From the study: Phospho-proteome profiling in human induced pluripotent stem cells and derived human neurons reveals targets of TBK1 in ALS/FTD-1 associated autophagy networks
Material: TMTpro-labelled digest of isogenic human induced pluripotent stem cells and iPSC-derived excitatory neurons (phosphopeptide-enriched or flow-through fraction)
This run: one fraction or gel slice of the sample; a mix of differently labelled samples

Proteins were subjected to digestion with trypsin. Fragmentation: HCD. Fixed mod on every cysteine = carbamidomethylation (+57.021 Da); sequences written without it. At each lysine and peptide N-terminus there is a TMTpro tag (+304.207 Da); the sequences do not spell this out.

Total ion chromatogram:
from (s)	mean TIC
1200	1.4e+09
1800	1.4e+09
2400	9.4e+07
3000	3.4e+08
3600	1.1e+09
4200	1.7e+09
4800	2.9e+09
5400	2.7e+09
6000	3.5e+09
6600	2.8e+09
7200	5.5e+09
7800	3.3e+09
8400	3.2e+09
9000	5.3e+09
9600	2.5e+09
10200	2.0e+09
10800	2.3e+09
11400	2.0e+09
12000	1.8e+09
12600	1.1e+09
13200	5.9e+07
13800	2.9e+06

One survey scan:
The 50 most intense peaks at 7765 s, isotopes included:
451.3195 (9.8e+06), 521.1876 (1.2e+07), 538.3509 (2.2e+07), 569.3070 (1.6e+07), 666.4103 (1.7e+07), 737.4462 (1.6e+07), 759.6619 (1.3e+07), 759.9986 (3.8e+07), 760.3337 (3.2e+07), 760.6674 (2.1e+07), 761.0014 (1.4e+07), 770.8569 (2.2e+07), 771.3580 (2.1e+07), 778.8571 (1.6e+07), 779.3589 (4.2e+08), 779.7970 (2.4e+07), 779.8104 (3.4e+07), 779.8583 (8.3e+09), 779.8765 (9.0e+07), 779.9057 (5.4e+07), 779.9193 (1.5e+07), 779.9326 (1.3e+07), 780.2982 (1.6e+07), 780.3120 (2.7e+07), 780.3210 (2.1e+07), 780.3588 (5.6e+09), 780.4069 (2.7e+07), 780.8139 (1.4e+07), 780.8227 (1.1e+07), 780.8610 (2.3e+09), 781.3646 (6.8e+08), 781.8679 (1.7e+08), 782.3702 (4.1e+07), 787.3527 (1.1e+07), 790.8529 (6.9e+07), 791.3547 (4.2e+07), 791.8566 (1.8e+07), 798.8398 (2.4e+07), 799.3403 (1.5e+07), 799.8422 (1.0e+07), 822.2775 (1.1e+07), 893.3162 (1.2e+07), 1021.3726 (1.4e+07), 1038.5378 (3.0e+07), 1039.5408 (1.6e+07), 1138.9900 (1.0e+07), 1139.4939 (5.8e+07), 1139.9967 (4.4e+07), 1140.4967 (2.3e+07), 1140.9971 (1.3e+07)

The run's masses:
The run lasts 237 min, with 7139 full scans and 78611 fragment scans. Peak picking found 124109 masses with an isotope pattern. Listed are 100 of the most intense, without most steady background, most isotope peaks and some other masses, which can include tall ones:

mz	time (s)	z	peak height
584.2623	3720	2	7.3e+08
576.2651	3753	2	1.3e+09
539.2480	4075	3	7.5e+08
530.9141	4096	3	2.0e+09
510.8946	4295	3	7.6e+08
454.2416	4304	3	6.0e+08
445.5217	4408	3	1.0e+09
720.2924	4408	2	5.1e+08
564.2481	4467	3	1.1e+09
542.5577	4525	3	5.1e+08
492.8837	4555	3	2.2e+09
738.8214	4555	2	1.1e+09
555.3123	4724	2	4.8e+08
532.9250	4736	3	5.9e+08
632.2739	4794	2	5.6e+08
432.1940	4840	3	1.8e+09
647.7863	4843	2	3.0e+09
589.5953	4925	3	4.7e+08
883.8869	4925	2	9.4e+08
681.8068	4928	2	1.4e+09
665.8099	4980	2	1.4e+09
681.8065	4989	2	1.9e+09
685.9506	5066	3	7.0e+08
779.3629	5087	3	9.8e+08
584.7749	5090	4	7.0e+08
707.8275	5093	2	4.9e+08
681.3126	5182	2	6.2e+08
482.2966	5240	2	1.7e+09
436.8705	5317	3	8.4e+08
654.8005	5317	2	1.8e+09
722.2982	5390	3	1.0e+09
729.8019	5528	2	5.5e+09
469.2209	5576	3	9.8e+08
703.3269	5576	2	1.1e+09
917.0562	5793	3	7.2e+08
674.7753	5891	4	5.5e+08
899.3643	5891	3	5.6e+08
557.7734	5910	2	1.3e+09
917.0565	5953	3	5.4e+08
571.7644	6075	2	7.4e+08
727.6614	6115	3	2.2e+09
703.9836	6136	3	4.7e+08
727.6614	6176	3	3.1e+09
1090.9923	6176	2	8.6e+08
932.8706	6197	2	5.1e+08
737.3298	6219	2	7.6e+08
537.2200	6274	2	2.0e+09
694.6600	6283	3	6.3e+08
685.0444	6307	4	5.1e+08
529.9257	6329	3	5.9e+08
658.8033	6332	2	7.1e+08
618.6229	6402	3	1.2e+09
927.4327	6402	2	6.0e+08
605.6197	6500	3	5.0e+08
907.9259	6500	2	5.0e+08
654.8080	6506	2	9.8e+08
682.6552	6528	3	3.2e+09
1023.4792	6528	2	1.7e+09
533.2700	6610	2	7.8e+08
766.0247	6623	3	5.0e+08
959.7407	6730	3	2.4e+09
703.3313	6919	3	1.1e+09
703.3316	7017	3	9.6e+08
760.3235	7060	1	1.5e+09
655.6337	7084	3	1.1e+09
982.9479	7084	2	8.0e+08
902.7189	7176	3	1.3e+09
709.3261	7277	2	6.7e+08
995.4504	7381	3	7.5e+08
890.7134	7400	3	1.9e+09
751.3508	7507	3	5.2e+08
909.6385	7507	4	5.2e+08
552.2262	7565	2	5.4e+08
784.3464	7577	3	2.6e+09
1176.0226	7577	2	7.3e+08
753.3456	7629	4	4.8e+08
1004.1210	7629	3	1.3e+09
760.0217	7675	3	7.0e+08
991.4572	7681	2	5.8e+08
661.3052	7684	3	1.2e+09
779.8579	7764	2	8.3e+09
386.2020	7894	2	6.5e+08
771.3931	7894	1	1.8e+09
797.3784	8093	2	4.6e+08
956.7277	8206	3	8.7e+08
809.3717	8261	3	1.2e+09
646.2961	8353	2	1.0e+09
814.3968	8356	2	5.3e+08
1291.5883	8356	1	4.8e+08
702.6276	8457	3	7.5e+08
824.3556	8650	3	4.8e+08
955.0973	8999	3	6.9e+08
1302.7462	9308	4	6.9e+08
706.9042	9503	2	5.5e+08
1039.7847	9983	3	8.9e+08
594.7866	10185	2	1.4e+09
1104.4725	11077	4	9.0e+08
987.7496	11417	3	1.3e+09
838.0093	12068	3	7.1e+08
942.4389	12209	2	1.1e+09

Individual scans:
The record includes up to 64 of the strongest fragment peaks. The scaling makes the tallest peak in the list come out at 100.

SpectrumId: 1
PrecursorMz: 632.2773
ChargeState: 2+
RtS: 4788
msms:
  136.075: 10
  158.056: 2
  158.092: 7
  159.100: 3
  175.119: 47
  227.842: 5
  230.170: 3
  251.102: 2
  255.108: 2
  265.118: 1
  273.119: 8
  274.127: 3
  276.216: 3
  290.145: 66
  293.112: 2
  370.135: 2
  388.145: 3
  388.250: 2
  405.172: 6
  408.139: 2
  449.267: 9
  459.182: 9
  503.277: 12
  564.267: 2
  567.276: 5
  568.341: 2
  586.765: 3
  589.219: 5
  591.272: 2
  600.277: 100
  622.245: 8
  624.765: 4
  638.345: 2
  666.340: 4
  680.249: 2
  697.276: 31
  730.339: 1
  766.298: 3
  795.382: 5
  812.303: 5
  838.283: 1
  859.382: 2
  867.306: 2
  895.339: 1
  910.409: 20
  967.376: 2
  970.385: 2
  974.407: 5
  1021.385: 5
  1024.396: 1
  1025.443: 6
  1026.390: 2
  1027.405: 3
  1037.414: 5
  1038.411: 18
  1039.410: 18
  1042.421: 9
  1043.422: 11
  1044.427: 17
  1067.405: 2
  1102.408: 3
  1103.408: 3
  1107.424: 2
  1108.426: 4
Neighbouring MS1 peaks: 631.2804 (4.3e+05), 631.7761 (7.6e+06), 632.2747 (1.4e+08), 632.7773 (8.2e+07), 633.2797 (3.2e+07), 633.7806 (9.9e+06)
Peaks accounted for:
y1	175.119
y2	290.145
y3	405.172
y5	697.276
y6	812.303
b2	567.276
b3	730.339
b4	859.382
b5	974.407
y1-NH3	158.092
y2-NH3	273.119
y3-NH3	388.145
y5-NH3	680.249
b2-CH4SO	503.277
b3-CH4SO	666.340
b4-CH4SO	795.382
b5-CH4SO	910.409
b6-CH4SO	1025.443
p-CH4SO^2	600.277
DYE internal	408.139
imm(Y)	136.075
Rank 1: M[Oxidation]DYEDDR (0.99)
Source protein: Matrin-3 (MATR3, P43243)

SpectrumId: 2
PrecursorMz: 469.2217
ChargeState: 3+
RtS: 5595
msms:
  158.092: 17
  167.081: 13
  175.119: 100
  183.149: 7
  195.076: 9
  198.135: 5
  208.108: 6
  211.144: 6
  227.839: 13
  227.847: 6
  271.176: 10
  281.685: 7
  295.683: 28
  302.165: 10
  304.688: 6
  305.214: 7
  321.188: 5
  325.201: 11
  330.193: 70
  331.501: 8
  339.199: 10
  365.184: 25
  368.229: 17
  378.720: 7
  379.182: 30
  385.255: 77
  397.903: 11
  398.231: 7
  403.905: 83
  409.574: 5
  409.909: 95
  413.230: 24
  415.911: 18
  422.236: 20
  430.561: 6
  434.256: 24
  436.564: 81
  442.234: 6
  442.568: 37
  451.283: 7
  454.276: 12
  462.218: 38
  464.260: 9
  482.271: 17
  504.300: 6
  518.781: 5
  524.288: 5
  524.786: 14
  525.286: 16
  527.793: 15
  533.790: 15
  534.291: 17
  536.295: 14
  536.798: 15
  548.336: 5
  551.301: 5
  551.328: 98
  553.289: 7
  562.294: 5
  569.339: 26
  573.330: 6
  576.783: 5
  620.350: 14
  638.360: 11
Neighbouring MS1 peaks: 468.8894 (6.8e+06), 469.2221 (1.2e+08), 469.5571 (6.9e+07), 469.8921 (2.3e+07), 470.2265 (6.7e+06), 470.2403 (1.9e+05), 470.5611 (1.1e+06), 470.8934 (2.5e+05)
Peaks accounted for:
y1	175.119
y3	385.255
b1	434.256
b2^2	295.683
b3^2	379.182
y1-NH3	158.092
y2-NH3	271.176
y3-NH3	368.229
y4-H3PO4	454.276
y5-H3PO4	551.328
b2-NH3	573.330
b3-H3PO4^2	330.193
b4-H3PO4^2	378.720
b5-H3PO4^2	462.218
p-H3PO4^3	436.564
PL-CO internal	183.149
PL internal	211.144
intact tag	305.214
Rank 1: ERS[Phospho]PS[Phospho]PLR (0.98)
Source protein: Calcium-regulated heat-stable protein 1 (CARHSP1, Q9Y2V2)

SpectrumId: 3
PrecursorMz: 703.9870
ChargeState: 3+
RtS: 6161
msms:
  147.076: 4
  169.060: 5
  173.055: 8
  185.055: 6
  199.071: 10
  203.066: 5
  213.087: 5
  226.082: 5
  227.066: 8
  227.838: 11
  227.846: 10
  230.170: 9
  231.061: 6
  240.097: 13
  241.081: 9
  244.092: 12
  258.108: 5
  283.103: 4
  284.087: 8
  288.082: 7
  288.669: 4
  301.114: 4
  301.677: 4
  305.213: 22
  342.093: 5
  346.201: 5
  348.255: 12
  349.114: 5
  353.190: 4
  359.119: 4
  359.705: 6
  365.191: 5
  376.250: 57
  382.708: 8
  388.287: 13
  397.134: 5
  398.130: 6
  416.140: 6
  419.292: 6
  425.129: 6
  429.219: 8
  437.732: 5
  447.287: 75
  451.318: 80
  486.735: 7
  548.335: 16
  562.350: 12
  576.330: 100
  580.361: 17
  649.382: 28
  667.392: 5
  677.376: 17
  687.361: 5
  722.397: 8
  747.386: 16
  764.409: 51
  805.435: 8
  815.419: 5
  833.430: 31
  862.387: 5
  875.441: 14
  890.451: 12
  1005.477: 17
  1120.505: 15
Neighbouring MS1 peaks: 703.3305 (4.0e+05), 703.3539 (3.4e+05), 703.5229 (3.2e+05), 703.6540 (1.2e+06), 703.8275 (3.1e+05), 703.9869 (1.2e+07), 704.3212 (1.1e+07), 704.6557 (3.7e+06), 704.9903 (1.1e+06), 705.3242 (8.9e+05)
Peaks accounted for:
y1	451.318
y2	580.361
y4	862.387
b1	376.250
b2	447.287
b3	576.330
b5	833.430
b6	890.451
b7	1005.477
b8	1120.505
y2-H2O	562.350
y3-H3PO4	649.382
y4-H3PO4	764.409
y4-H3PO4^2	382.708
b4-H2O	687.361
b5-H2O	815.419
a1	348.255
a2	419.292
a3	548.335
a5	805.435
GD internal	173.055
DD-CO internal	203.066
DD internal	231.061
EQ-H2O internal	240.097
DQ internal	244.092
EQ internal	258.108
GDD internal	288.082
QGD internal	301.114
DDQ internal	359.119
QGDD internal	416.140
intact tag	305.213
Rank 1: AAEEQGDDQDS[Phospho]EK (0.99)
Source protein: Heterogeneous nuclear ribonucleoprotein U-like protein 2 (HNRNPUL2, Q1KMD3)

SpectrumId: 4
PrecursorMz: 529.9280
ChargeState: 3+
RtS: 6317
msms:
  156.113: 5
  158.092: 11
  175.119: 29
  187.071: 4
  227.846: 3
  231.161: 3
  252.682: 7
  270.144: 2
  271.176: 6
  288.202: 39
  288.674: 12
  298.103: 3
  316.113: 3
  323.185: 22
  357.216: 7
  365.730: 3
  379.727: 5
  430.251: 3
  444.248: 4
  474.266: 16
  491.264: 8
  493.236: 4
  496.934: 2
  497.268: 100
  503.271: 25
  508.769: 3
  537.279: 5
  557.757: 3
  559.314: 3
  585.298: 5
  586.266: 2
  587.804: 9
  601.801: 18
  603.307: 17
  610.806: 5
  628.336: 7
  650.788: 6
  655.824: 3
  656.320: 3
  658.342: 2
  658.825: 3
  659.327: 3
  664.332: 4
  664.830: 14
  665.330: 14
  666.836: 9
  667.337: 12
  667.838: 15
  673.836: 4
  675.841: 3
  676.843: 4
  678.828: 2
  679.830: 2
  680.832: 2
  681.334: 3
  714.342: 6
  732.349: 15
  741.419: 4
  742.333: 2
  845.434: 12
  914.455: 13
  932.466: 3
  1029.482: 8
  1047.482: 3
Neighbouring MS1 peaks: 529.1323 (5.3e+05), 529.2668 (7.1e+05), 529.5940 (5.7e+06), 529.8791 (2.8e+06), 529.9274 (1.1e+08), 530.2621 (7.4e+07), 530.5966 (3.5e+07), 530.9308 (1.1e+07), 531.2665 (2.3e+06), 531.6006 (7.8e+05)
Peaks accounted for:
y1	175.119
y2	288.202
y4	474.266
y5	603.307
y6	732.349
y7	845.434
b1^2	231.161
b2^2	288.674
b5^2	493.236
b6^2	557.757
b7^2	586.266
b8^2	650.788
y1-NH3	158.092
y2-NH3	271.176
y5-H2O	585.298
y6-H2O	714.342
y8-H3PO4	914.455
y9-H3PO4	1029.482
b2-NH3	559.314
b3-H3PO4^2	323.185
b4-H3PO4^2	379.727
b5-H3PO4^2	444.248
b6-H3PO4^2	508.769
b7-H3PO4^2	537.279
b8-H3PO4^2	601.801
b9-H3PO4^2	658.342
p-H3PO4^3	497.268
EG internal	187.071
EEG-H2O internal	298.103
EEG internal	316.113
Rank 1: RDS[Phospho]LEEGELR (0.99)
Source protein: Cyclin-dependent kinase 11A (CDK11A, Q9UQ88) (or a close relative)

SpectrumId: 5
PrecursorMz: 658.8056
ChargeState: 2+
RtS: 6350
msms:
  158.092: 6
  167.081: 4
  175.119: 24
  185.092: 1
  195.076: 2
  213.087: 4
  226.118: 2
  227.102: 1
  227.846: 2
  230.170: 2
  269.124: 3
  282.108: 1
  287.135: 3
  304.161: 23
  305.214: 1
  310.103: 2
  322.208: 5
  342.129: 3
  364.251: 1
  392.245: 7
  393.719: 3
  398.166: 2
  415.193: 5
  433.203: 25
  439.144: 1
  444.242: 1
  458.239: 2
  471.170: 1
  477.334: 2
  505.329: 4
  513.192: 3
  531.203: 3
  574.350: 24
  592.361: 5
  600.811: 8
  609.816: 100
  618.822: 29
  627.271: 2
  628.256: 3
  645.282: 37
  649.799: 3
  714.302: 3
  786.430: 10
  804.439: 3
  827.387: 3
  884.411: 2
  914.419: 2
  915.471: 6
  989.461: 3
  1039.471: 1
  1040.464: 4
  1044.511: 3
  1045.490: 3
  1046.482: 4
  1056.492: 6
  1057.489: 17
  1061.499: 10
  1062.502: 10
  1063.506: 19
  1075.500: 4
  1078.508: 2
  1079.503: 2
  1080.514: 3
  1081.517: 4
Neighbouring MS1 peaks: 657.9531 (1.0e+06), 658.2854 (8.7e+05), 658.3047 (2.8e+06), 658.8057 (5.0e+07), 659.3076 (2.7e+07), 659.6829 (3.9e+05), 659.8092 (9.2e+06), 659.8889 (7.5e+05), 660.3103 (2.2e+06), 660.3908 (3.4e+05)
Peaks accounted for:
y1	175.119
y2	304.161
y3	433.203
y5	645.282
b1	392.245
b2	505.329
b5	884.411
y1-NH3	158.092
y2-NH3	287.135
y3-H2O	415.193
y4-NH3	531.203
y5-H2O	627.271
y5-NH3	628.256
y6-H3PO4	714.302
y7-H3PO4	827.387
b3-H3PO4	574.350
b5-H3PO4	786.430
b6-H3PO4	915.471
b7-H3PO4	1044.511
a1	364.251
a2	477.334
p-H3PO4^2	609.816
p-H2O^2	649.799
PD-CO internal	185.092
PD internal	213.087
PDE internal	342.129
PDEE internal	471.170
intact tag	305.214
Rank 1: SLS[Phospho]PDEER (0.99)
Source protein: Telomere-associated protein RIF1 (RIF1, Q5UIP0)

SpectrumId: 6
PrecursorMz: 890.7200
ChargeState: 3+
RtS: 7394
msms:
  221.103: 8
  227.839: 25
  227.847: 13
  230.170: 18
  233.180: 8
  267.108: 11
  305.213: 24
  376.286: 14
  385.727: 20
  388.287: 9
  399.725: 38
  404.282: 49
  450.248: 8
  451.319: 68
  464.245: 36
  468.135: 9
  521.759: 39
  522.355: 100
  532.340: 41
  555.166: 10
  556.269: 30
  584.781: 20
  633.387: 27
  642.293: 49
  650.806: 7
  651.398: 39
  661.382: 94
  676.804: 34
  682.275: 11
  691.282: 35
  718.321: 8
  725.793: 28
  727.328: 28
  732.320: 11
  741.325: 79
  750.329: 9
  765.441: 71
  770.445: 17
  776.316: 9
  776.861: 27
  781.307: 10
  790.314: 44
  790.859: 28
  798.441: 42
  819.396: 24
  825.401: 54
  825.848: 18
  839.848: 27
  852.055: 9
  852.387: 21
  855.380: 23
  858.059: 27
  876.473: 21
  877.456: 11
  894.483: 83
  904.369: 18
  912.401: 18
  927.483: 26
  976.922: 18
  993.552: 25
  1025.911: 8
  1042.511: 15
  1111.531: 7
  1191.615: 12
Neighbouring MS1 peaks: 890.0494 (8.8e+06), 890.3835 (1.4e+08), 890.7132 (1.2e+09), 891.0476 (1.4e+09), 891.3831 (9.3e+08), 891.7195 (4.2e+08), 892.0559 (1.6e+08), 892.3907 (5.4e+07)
Peaks accounted for:
y1	451.319
y2	522.355
y3	651.398
y4	765.441
y5	894.483
y6	993.552
b1	404.282
b2	532.340
b3	661.382
b4	798.441
b4^2	399.725
b5	927.483
b5^2	464.245
b6	1042.511
b6^2	521.759
b9^2	691.282
y5-H2O	876.473
y5-NH3	877.456
y8-H3PO4	1191.615
b7-H3PO4	1111.531
b7-H3PO4^2	556.269
b8-H3PO4^2	584.781
b9-H3PO4^2	642.293
b9-H2O^2	682.275
b10-H3PO4^2	725.793
b11-H3PO4^2	790.314
b12-H3PO4^2	839.848
b13-H3PO4^2	904.369
b15-H3PO4^2	1025.911
a1	376.286
a3	633.387
a4	770.445
p-H3PO4^3	858.059
EH internal	267.108
intact tag	305.213
Rank 1: VQEHEDS[Phospho]GDS[Phospho]EVENEAK (0.99)
Source protein: U3 small nucleolar RNA-associated protein 18 homolog (UTP18, Q9Y5J1)

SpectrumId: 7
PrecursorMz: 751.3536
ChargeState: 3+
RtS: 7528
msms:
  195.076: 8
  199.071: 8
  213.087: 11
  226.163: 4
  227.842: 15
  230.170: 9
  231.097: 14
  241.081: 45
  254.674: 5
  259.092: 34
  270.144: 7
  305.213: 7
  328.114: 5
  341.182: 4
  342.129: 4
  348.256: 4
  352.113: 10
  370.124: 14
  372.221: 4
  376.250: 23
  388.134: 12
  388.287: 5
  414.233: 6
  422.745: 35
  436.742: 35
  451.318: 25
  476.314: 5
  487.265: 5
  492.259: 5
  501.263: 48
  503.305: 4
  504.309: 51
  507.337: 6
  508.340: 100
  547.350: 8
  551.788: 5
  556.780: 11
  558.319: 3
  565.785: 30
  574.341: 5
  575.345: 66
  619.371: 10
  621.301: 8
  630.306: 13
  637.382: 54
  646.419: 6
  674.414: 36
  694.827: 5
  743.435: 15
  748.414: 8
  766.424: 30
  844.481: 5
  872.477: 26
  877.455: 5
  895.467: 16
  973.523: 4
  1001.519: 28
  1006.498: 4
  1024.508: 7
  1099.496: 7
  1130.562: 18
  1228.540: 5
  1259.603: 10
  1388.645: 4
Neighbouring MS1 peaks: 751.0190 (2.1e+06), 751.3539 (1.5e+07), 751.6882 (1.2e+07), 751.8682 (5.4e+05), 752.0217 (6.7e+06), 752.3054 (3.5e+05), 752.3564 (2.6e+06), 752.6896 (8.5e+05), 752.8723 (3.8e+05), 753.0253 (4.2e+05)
Peaks accounted for:
y1	451.318
y1^2	226.163
y2	508.340
y2^2	254.674
y3	637.382
y4	766.424
y5	895.467
y6	1024.508
b1	376.250
b2	504.309
b3	575.345
b4	674.414
b7	1099.496
b8	1228.540
y3-H2O	619.371
y4-H2O	748.414
y5-H2O	877.455
y6-H2O	1006.498
b3-NH3	558.319
b5-H3PO4	743.435
b6-H3PO4	872.477
b7-H3PO4	1001.519
b8-H3PO4	1130.562
b9-H3PO4	1259.603
b10-H3PO4	1388.645
a1	348.256
a2	476.314
a3	547.350
a4	646.419
EE-CO internal	231.097
EE-H2O internal	241.081
EE internal	259.092
EEE-H2O internal	370.124
EEE internal	388.134
intact tag	305.213
Rank 1: AQAVS[Phospho]EEEEEEEGK (0.99)
Source protein: ATP-dependent RNA helicase DDX24 (DDX24, Q9GZR7)

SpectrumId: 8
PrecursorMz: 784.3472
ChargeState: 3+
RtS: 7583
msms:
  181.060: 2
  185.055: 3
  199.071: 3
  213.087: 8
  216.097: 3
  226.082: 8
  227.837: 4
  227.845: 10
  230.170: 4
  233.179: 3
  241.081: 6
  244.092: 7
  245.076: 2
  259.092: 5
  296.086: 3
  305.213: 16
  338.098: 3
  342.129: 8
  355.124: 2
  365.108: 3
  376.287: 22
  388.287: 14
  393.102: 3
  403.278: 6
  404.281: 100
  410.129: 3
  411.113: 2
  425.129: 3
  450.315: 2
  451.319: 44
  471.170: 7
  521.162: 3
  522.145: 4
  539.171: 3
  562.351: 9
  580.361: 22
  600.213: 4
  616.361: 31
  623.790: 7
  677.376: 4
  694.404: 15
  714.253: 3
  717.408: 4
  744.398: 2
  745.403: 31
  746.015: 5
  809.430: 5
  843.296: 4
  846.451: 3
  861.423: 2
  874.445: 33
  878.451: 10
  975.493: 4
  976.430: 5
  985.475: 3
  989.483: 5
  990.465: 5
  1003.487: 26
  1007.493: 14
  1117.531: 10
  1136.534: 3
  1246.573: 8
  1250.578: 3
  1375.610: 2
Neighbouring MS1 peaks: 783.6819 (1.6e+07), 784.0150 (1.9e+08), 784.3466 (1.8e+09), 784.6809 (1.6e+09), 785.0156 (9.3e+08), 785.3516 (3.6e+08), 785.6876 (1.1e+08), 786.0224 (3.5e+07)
Peaks accounted for:
y1	451.319
y2	580.361
y3	694.404
y4	809.430
y5	976.430
b1	404.281
b3	616.361
b4	745.403
b5	874.445
b6	1003.487
b7	1117.531
b8	1246.573
b9	1375.610
y2-H2O	562.351
y3-NH3	677.376
y5-H3PO4	878.451
y6-H3PO4	1007.493
y7-H3PO4	1136.534
y8-H3PO4	1250.578
b6-H2O	985.475
a1	376.287
a4	717.408
a5	846.451
a6	975.493
PD internal	213.087
EN-CO internal	216.097
EN-H2O internal	226.082
EE-H2O internal	241.081
EN internal	244.092
DE internal	245.076
EE internal	259.092
PDE internal	342.129
PDEE internal	471.170
PDEEE internal	600.213
PDEEEN internal	714.253
intact tag	305.213
Rank 1: VPDEEENEES[Phospho]DNEK (0.90)
Source protein: DNA topoisomerase 2-alpha (TOP2A, P11388)

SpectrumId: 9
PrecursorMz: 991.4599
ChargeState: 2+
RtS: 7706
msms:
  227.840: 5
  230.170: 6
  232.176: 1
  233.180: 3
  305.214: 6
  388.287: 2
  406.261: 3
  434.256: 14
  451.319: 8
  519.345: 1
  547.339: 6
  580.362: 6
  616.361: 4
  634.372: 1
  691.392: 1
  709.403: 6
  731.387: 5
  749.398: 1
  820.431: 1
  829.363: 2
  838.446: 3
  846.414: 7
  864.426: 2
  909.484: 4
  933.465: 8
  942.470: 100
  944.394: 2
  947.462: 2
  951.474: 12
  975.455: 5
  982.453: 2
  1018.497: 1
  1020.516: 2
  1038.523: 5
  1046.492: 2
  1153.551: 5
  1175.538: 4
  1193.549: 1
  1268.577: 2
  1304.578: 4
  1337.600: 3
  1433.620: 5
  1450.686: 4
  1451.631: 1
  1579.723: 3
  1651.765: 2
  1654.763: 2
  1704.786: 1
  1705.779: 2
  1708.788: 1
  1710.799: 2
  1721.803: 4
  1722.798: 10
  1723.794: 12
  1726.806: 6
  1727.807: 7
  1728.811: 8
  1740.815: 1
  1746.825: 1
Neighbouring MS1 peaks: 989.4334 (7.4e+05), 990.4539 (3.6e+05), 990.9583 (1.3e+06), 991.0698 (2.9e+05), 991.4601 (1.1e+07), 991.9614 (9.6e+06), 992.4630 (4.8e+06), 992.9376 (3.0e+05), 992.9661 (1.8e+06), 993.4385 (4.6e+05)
Peaks accounted for:
y1	451.319
y2	580.362
y3	709.403
y4	838.446
y5	909.484
y6	1038.523
y7	1153.551
y8	1268.577
b1	434.256
b2	547.339
b4	829.363
b5	944.394
y3-H2O	691.392
y4-H2O	820.431
y6-H2O	1020.516
y9-H3PO4	1337.600
y10-H3PO4	1450.686
b3-H3PO4	616.361
b4-H3PO4	731.387
b5-H3PO4	846.414
b6-H3PO4	975.455
b7-H3PO4	1046.492
b8-H3PO4	1175.538
b9-H3PO4	1304.578
b10-H3PO4	1433.620
a1	406.261
a2	519.345
p-H3PO4^2	942.470
p-H2O^2	982.453
intact tag	305.214
Rank 1: EIS[Phospho]DDEAEEEK (0.99)
Source protein: Heat shock protein HSP 90-beta (HSP90AB1, P08238) (or a close relative)

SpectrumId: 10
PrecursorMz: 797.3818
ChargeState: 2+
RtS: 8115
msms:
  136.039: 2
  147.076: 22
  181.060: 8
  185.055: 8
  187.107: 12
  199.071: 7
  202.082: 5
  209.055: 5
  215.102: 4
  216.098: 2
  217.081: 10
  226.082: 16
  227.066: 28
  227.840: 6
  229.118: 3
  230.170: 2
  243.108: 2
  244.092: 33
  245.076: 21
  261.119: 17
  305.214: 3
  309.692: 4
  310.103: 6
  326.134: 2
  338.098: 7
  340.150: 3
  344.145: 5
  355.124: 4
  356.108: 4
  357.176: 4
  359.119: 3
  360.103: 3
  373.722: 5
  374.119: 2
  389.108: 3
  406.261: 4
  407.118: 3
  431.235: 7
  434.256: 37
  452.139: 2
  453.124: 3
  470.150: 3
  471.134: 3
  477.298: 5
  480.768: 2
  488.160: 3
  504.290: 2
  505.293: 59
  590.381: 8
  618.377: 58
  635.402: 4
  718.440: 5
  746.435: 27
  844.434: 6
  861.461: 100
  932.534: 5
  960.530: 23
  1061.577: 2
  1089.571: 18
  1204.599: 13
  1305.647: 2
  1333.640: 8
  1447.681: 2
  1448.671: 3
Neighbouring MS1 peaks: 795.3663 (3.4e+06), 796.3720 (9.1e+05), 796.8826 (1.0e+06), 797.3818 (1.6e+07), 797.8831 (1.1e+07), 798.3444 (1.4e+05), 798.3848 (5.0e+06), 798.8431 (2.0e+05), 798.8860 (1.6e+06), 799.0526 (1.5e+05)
Peaks accounted for:
y1	147.076
y2	261.119
b1	434.256
b2	505.293
b3	618.377
b4	746.435
b5	861.461
b6	960.530
b7	1089.571
b8	1204.599
b9	1333.640
b10	1447.681
y2-H2O	243.108
y2-NH3	244.092
y4-NH3	488.160
b5-NH3	844.434
a1	406.261
a2	477.298
a3	590.381
a4	718.440
a6	932.534
a7	1061.577
a9	1305.647
DV-CO internal	187.107
DV internal	215.102
ED-CO internal	217.081
ED-H2O internal	227.066
VE internal	229.118
ED internal	245.076
DVE-H2O internal	326.134
DVE internal	344.145
EDE-H2O internal	356.108
LQD internal	357.176
DEN internal	359.119
EDE internal	374.119
intact tag	305.214
Rank 1: EALQDVEDENQ (0.99)
Source protein: 14-3-3 protein epsilon (YWHAE, P62258)

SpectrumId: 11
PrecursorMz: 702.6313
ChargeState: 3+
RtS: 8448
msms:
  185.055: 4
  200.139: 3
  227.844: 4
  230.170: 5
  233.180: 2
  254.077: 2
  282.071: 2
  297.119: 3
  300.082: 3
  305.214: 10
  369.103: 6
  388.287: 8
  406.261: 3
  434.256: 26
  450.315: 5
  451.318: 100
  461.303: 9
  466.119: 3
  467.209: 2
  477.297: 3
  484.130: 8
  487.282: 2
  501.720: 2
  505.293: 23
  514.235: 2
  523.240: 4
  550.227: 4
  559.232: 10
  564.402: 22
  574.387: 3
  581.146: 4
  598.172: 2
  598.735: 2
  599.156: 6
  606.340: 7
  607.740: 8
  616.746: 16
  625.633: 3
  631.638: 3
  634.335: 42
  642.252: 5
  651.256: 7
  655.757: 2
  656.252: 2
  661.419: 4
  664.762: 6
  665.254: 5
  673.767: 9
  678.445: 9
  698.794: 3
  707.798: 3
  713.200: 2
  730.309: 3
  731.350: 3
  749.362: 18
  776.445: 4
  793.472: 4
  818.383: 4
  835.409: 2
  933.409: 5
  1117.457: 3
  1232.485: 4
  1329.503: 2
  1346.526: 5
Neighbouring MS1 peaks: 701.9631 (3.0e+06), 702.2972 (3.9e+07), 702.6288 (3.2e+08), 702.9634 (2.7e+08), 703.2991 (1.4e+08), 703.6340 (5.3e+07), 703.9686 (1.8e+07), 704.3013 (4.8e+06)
Peaks accounted for:
y1	451.318
y2	564.402
y3	678.445
y4	793.472
b1	434.256
b2	505.293
b3	634.335
b4	749.362
y3-NH3	661.419
y4-NH3	776.445
b2-H2O	487.282
b4-H2O	731.350
b5-H3PO4	818.383
b6-H3PO4	933.409
a1	406.261
a2	477.297
a3	606.340
intact tag	305.214
Rank 1: EAEDS[Phospho]DS[Phospho]DDNIK (0.99)
Source protein: Protein IWS1 homolog (IWS1, Q96ST2)

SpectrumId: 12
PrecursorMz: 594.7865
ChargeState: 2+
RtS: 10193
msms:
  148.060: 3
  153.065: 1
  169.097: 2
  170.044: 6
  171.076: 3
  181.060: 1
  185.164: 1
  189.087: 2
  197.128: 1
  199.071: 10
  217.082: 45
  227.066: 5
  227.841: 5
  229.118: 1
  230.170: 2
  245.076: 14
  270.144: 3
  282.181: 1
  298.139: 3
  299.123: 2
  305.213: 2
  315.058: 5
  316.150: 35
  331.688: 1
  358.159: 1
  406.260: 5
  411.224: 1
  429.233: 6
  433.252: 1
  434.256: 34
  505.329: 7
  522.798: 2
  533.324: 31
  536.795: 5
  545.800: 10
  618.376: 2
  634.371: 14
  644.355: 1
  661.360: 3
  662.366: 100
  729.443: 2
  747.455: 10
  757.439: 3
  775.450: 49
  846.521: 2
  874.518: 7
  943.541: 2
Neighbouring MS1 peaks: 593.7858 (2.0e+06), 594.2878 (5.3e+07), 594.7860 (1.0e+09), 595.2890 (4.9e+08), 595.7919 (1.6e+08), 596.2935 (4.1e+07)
Peaks accounted for:
y1	148.060
y2	315.058
b1	434.256
b2	533.324
b3	662.366
b4	775.450
b5	874.518
y2-H3PO4	217.082
y3-H3PO4	316.150
y4-H3PO4	429.233
b3-H2O	644.355
b4-H2O	757.439
b6-H3PO4	943.541
a1	406.260
a2	505.329
a3	634.371
a4	747.455
a5	846.521
p-H3PO4^2	545.800
VE internal	229.118
intact tag	305.213
Rank 1: EVELVS[Phospho]E (0.90)
Source protein: H/ACA ribonucleoprotein complex subunit DKC1 (DKC1, O60832)

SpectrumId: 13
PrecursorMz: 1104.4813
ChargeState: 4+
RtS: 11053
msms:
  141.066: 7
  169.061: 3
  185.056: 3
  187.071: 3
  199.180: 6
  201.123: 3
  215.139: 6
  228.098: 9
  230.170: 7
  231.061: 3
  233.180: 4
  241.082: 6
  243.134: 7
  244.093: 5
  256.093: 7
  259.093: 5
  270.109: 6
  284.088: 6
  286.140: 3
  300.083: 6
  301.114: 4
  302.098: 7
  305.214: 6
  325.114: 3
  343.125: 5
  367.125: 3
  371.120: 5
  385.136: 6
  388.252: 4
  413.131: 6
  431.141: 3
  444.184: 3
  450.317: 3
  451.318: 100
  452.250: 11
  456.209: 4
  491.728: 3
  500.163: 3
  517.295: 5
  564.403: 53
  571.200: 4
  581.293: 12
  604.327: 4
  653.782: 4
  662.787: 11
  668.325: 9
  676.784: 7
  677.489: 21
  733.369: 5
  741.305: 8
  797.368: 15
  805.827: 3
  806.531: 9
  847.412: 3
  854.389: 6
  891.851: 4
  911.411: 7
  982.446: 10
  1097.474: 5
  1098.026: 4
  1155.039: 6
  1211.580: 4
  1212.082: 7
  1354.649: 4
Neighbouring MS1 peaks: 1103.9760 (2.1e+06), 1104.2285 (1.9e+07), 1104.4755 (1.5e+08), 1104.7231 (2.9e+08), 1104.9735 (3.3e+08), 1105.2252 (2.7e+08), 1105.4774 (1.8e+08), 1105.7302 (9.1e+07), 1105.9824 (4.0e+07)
Peaks accounted for:
y1	451.318
y2	564.403
y3	677.489
y4	806.531
y17^2	1155.039
y18^2	1211.580
b1	452.250
b2	581.293
b3	668.325
b4	797.368
b5	854.389
b6	911.411
b7	982.446
b8	1097.474
b2-CH4SO	517.295
b3-CH4SO	604.327
b4-CH4SO	733.369
b6-CH4SO	847.412
EG-H2O internal	169.061
EG internal	187.071
LE-CO internal	215.139
DD internal	231.061
EE-H2O internal	241.082
LE internal	243.134
NE internal	244.093
EE internal	259.093
GDL internal	286.140
GGAD internal	301.114
ADD internal	302.098
EEGD internal	431.141
DRGD internal	444.184
intact tag	305.214
y18^2 isotope	1212.082
Rank 1: M[Oxidation]ESEGGADDS[Phospho]AEEGDLLDDDDNEDRGDDQLELIK (0.90)
Source protein: Heterogeneous nuclear ribonucleoproteins C1/C2 (HNRNPC, P07910)

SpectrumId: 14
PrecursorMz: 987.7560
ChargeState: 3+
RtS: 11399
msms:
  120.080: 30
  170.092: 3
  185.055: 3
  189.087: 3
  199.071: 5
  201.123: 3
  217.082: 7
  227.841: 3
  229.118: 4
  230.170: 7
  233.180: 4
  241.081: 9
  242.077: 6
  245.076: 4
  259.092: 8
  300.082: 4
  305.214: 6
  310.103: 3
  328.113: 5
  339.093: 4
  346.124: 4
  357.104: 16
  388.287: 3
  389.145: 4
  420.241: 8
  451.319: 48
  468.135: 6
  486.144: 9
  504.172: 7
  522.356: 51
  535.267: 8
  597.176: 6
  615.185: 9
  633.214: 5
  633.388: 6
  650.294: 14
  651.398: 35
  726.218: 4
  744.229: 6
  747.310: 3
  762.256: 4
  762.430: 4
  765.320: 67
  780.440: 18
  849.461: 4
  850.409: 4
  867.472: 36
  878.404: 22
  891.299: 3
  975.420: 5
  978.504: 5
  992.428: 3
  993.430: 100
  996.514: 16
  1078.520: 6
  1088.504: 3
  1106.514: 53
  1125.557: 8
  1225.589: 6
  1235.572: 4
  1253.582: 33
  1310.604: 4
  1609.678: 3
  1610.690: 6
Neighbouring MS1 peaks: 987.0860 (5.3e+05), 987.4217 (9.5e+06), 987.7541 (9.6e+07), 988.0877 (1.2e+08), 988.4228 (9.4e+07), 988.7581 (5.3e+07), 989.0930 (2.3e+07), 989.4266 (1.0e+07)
Peaks accounted for:
y1	451.319
y2	522.356
y3	651.398
y4	780.440
y5	867.472
y6	996.514
y7	1125.557
b1	420.241
b2	535.267
b3	650.294
b4	765.320
b5	878.404
b6	993.430
b7	1106.514
b8	1253.582
b9	1310.604
y3-H2O	633.388
y4-H2O	762.430
y5-H2O	849.461
y6-H2O	978.504
y12-H3PO4	1610.690
b4-H2O	747.310
b6-H2O	975.420
b7-H2O	1088.504
b8-H2O	1235.572
b12-H3PO4	1609.678
a5	850.409
a7	1078.520
a8	1225.589
ES-CO internal	189.087
ES-H2O internal	199.071
DI-CO internal	201.123
ES internal	217.082
DI internal	229.118
EE-H2O internal	241.081
DE internal	245.076
EE internal	259.092
EES-H2O internal	328.113
EES internal	346.124
imm(F)	120.080
intact tag	305.214
Rank 1: DDDDIDLFGS[Phospho]DDEEESEEAK (0.99)
Source protein: Elongation factor 1-beta (EEF1B2, P24534)

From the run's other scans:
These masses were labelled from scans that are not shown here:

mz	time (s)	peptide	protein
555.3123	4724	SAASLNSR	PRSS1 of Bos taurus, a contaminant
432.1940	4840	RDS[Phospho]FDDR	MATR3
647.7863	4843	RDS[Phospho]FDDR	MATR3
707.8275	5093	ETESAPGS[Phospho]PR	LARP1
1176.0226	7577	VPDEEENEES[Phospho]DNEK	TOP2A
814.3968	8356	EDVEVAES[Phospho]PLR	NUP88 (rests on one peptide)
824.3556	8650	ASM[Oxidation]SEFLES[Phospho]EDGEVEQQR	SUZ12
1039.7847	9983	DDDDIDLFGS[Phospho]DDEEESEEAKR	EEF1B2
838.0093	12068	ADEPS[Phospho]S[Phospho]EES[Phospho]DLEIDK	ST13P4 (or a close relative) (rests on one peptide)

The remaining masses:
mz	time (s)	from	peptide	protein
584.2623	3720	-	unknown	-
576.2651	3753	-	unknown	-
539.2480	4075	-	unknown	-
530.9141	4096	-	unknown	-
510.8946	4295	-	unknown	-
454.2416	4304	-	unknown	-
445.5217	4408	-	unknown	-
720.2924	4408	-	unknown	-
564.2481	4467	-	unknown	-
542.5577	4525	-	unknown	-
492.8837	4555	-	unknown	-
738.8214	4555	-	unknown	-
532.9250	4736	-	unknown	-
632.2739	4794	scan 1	M[Oxidation]DYEDDR	MATR3
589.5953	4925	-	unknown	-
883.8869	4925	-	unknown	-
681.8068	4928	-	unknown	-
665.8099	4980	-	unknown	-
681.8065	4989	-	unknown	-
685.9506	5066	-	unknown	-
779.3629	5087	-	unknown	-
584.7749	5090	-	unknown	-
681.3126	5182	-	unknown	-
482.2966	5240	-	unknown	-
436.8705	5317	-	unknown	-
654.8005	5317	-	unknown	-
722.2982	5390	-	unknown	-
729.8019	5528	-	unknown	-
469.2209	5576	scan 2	ERS[Phospho]PS[Phospho]PLR	CARHSP1
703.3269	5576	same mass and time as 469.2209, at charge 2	ERS[Phospho]PS[Phospho]PLR	CARHSP1
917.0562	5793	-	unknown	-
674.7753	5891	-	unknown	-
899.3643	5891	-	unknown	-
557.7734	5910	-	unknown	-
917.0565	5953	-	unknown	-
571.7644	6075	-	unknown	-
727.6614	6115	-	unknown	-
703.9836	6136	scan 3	AAEEQGDDQDS[Phospho]EK	HNRNPUL2
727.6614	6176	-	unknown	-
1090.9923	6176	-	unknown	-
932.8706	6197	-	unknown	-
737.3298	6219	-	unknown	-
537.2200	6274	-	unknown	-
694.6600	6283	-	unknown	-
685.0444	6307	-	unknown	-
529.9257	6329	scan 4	RDS[Phospho]LEEGELR	CDK11A (or a close relative)
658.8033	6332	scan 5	SLS[Phospho]PDEER	RIF1
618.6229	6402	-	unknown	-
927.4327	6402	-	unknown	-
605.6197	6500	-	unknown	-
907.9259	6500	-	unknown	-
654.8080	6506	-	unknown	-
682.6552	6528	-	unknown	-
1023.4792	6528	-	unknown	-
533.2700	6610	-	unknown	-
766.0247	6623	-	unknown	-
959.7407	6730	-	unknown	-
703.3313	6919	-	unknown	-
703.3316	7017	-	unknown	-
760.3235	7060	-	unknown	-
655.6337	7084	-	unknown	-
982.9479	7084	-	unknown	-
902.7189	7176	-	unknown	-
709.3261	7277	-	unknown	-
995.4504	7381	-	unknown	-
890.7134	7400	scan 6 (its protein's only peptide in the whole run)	VQEHEDS[Phospho]GDS[Phospho]EVENEAK	UTP18 (rests on one peptide)
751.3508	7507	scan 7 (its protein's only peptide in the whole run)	AQAVS[Phospho]EEEEEEEGK	DDX24 (rests on one peptide)
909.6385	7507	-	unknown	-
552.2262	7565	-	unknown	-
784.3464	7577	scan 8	VPDEEENEES[Phospho]DNEK	TOP2A
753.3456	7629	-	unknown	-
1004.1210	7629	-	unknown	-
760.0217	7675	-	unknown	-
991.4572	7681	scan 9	EIS[Phospho]DDEAEEEK	HSP90AB1 (or a close relative)
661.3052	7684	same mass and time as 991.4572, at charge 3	EIS[Phospho]DDEAEEEK	HSP90AB1 (or a close relative)
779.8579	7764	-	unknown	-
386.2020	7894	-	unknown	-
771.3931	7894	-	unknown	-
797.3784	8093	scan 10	EALQDVEDENQ	YWHAE
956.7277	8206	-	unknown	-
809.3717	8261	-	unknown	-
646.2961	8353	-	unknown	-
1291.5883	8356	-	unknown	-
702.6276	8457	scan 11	EAEDS[Phospho]DS[Phospho]DDNIK	IWS1
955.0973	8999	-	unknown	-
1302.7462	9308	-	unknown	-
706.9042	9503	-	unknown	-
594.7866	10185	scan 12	EVELVS[Phospho]E	DKC1
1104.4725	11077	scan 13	M[Oxidation]ESEGGADDS[Phospho]AEEGDLLDDDDNEDRGDDQLELIK	HNRNPC
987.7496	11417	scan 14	DDDDIDLFGS[Phospho]DDEEESEEAK	EEF1B2
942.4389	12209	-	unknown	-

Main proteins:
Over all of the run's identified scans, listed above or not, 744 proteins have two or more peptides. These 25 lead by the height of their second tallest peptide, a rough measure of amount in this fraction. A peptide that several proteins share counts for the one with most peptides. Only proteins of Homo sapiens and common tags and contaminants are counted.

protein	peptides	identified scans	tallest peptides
Elongation factor 1-beta (EEF1B2, P24534)	10	88	1.3e+09 8.9e+08 7.5e+06
Matrin-3 (MATR3, P43243)	12	35	3.0e+09 5.6e+08 6.7e+07
Membrane-associated progesterone receptor component 1 (PGRMC1, O00264)	4	32	4.4e+08 3.1e+08 2.7e+08
PHD and RING finger domain-containing protein 1 (PHRF1, Q9P1Y6)	5	14	3.6e+08 2.3e+08 5.5e+07
Rho guanine nucleotide exchange factor 2 (ARHGEF2, Q92974)	6	17	2.7e+08 2.2e+08 1.2e+06
Nuclear ubiquitous casein and cyclin-dependent kinase substrate 1 (NUCKS1, Q9H1E3)	13	49	2.7e+08 2.0e+08 2.0e+08
Serine/arginine repetitive matrix protein 1 (SRRM1, Q8IYB3)	13	29	2.0e+08 1.9e+08 1.0e+07
Small ribosomal subunit protein eS25 (RPS25, P62851)	2	7	2.0e+08 1.9e+08
Heat shock cognate 71 kDa protein (HSPA8, P11142)	12	30	2.0e+08 1.8e+08 1.2e+08
Protein IWS1 homolog (IWS1, Q96ST2)	9	47	7.5e+08 1.2e+08 2.1e+07
Heterogeneous nuclear ribonucleoproteins C1/C2 (HNRNPC, P07910)	11	63	9.0e+08 1.0e+08 1.9e+07
Heat shock protein HSP 90-beta (HSP90AB1, P08238)	10	30	5.8e+08 9.0e+07 3.1e+07
Serine/arginine repetitive matrix protein 2 (SRRM2, Q9UQ35)	24	190	3.5e+08 8.4e+07 7.4e+07
Heat shock protein HSP 90-alpha (HSP90AA1, P07900)	20	48	3.6e+08 8.2e+07 2.0e+07
Nucleophosmin (NPM1, P06748)	12	19	3.1e+08 7.9e+07 6.7e+06
182 kDa tankyrase-1-binding protein (TNKS1BP1, Q9C0C2)	3	13	1.1e+08 7.4e+07 2.9e+06
Myosin-10 (MYH10, P35580)	7	16	1.1e+08 6.7e+07 6.8e+06
BUD13 homolog (BUD13, Q9BRD0)	8	21	1.9e+08 6.1e+07 8.0e+06
Large ribosomal subunit protein uL30 (RPL7, P18124)	4	9	3.6e+08 5.9e+07 2.2e+06
E3 SUMO-protein ligase RanBP2 (RANBP2, P49792)	6	18	6.4e+07 5.5e+07 3.1e+07
Heterogeneous nuclear ribonucleoprotein U-like protein 2 (HNRNPUL2, Q1KMD3)	10	23	4.7e+08 5.4e+07 9.3e+06
Zinc finger CCCH domain-containing protein 13 (ZC3H13, Q5T200)	9	20	4.0e+08 4.9e+07 7.2e+06
Eukaryotic translation initiation factor 4B (EIF4B, P23588)	6	13	6.2e+07 4.9e+07 2.9e+07
Albumin (ALB, P02769, Bos taurus), a common contaminant	9	16	1.2e+08 4.7e+07 1.1e+07
Scaffold attachment factor B1 (SAFB, Q15424)	4	10	6.4e+07 4.7e+07 6.5e+06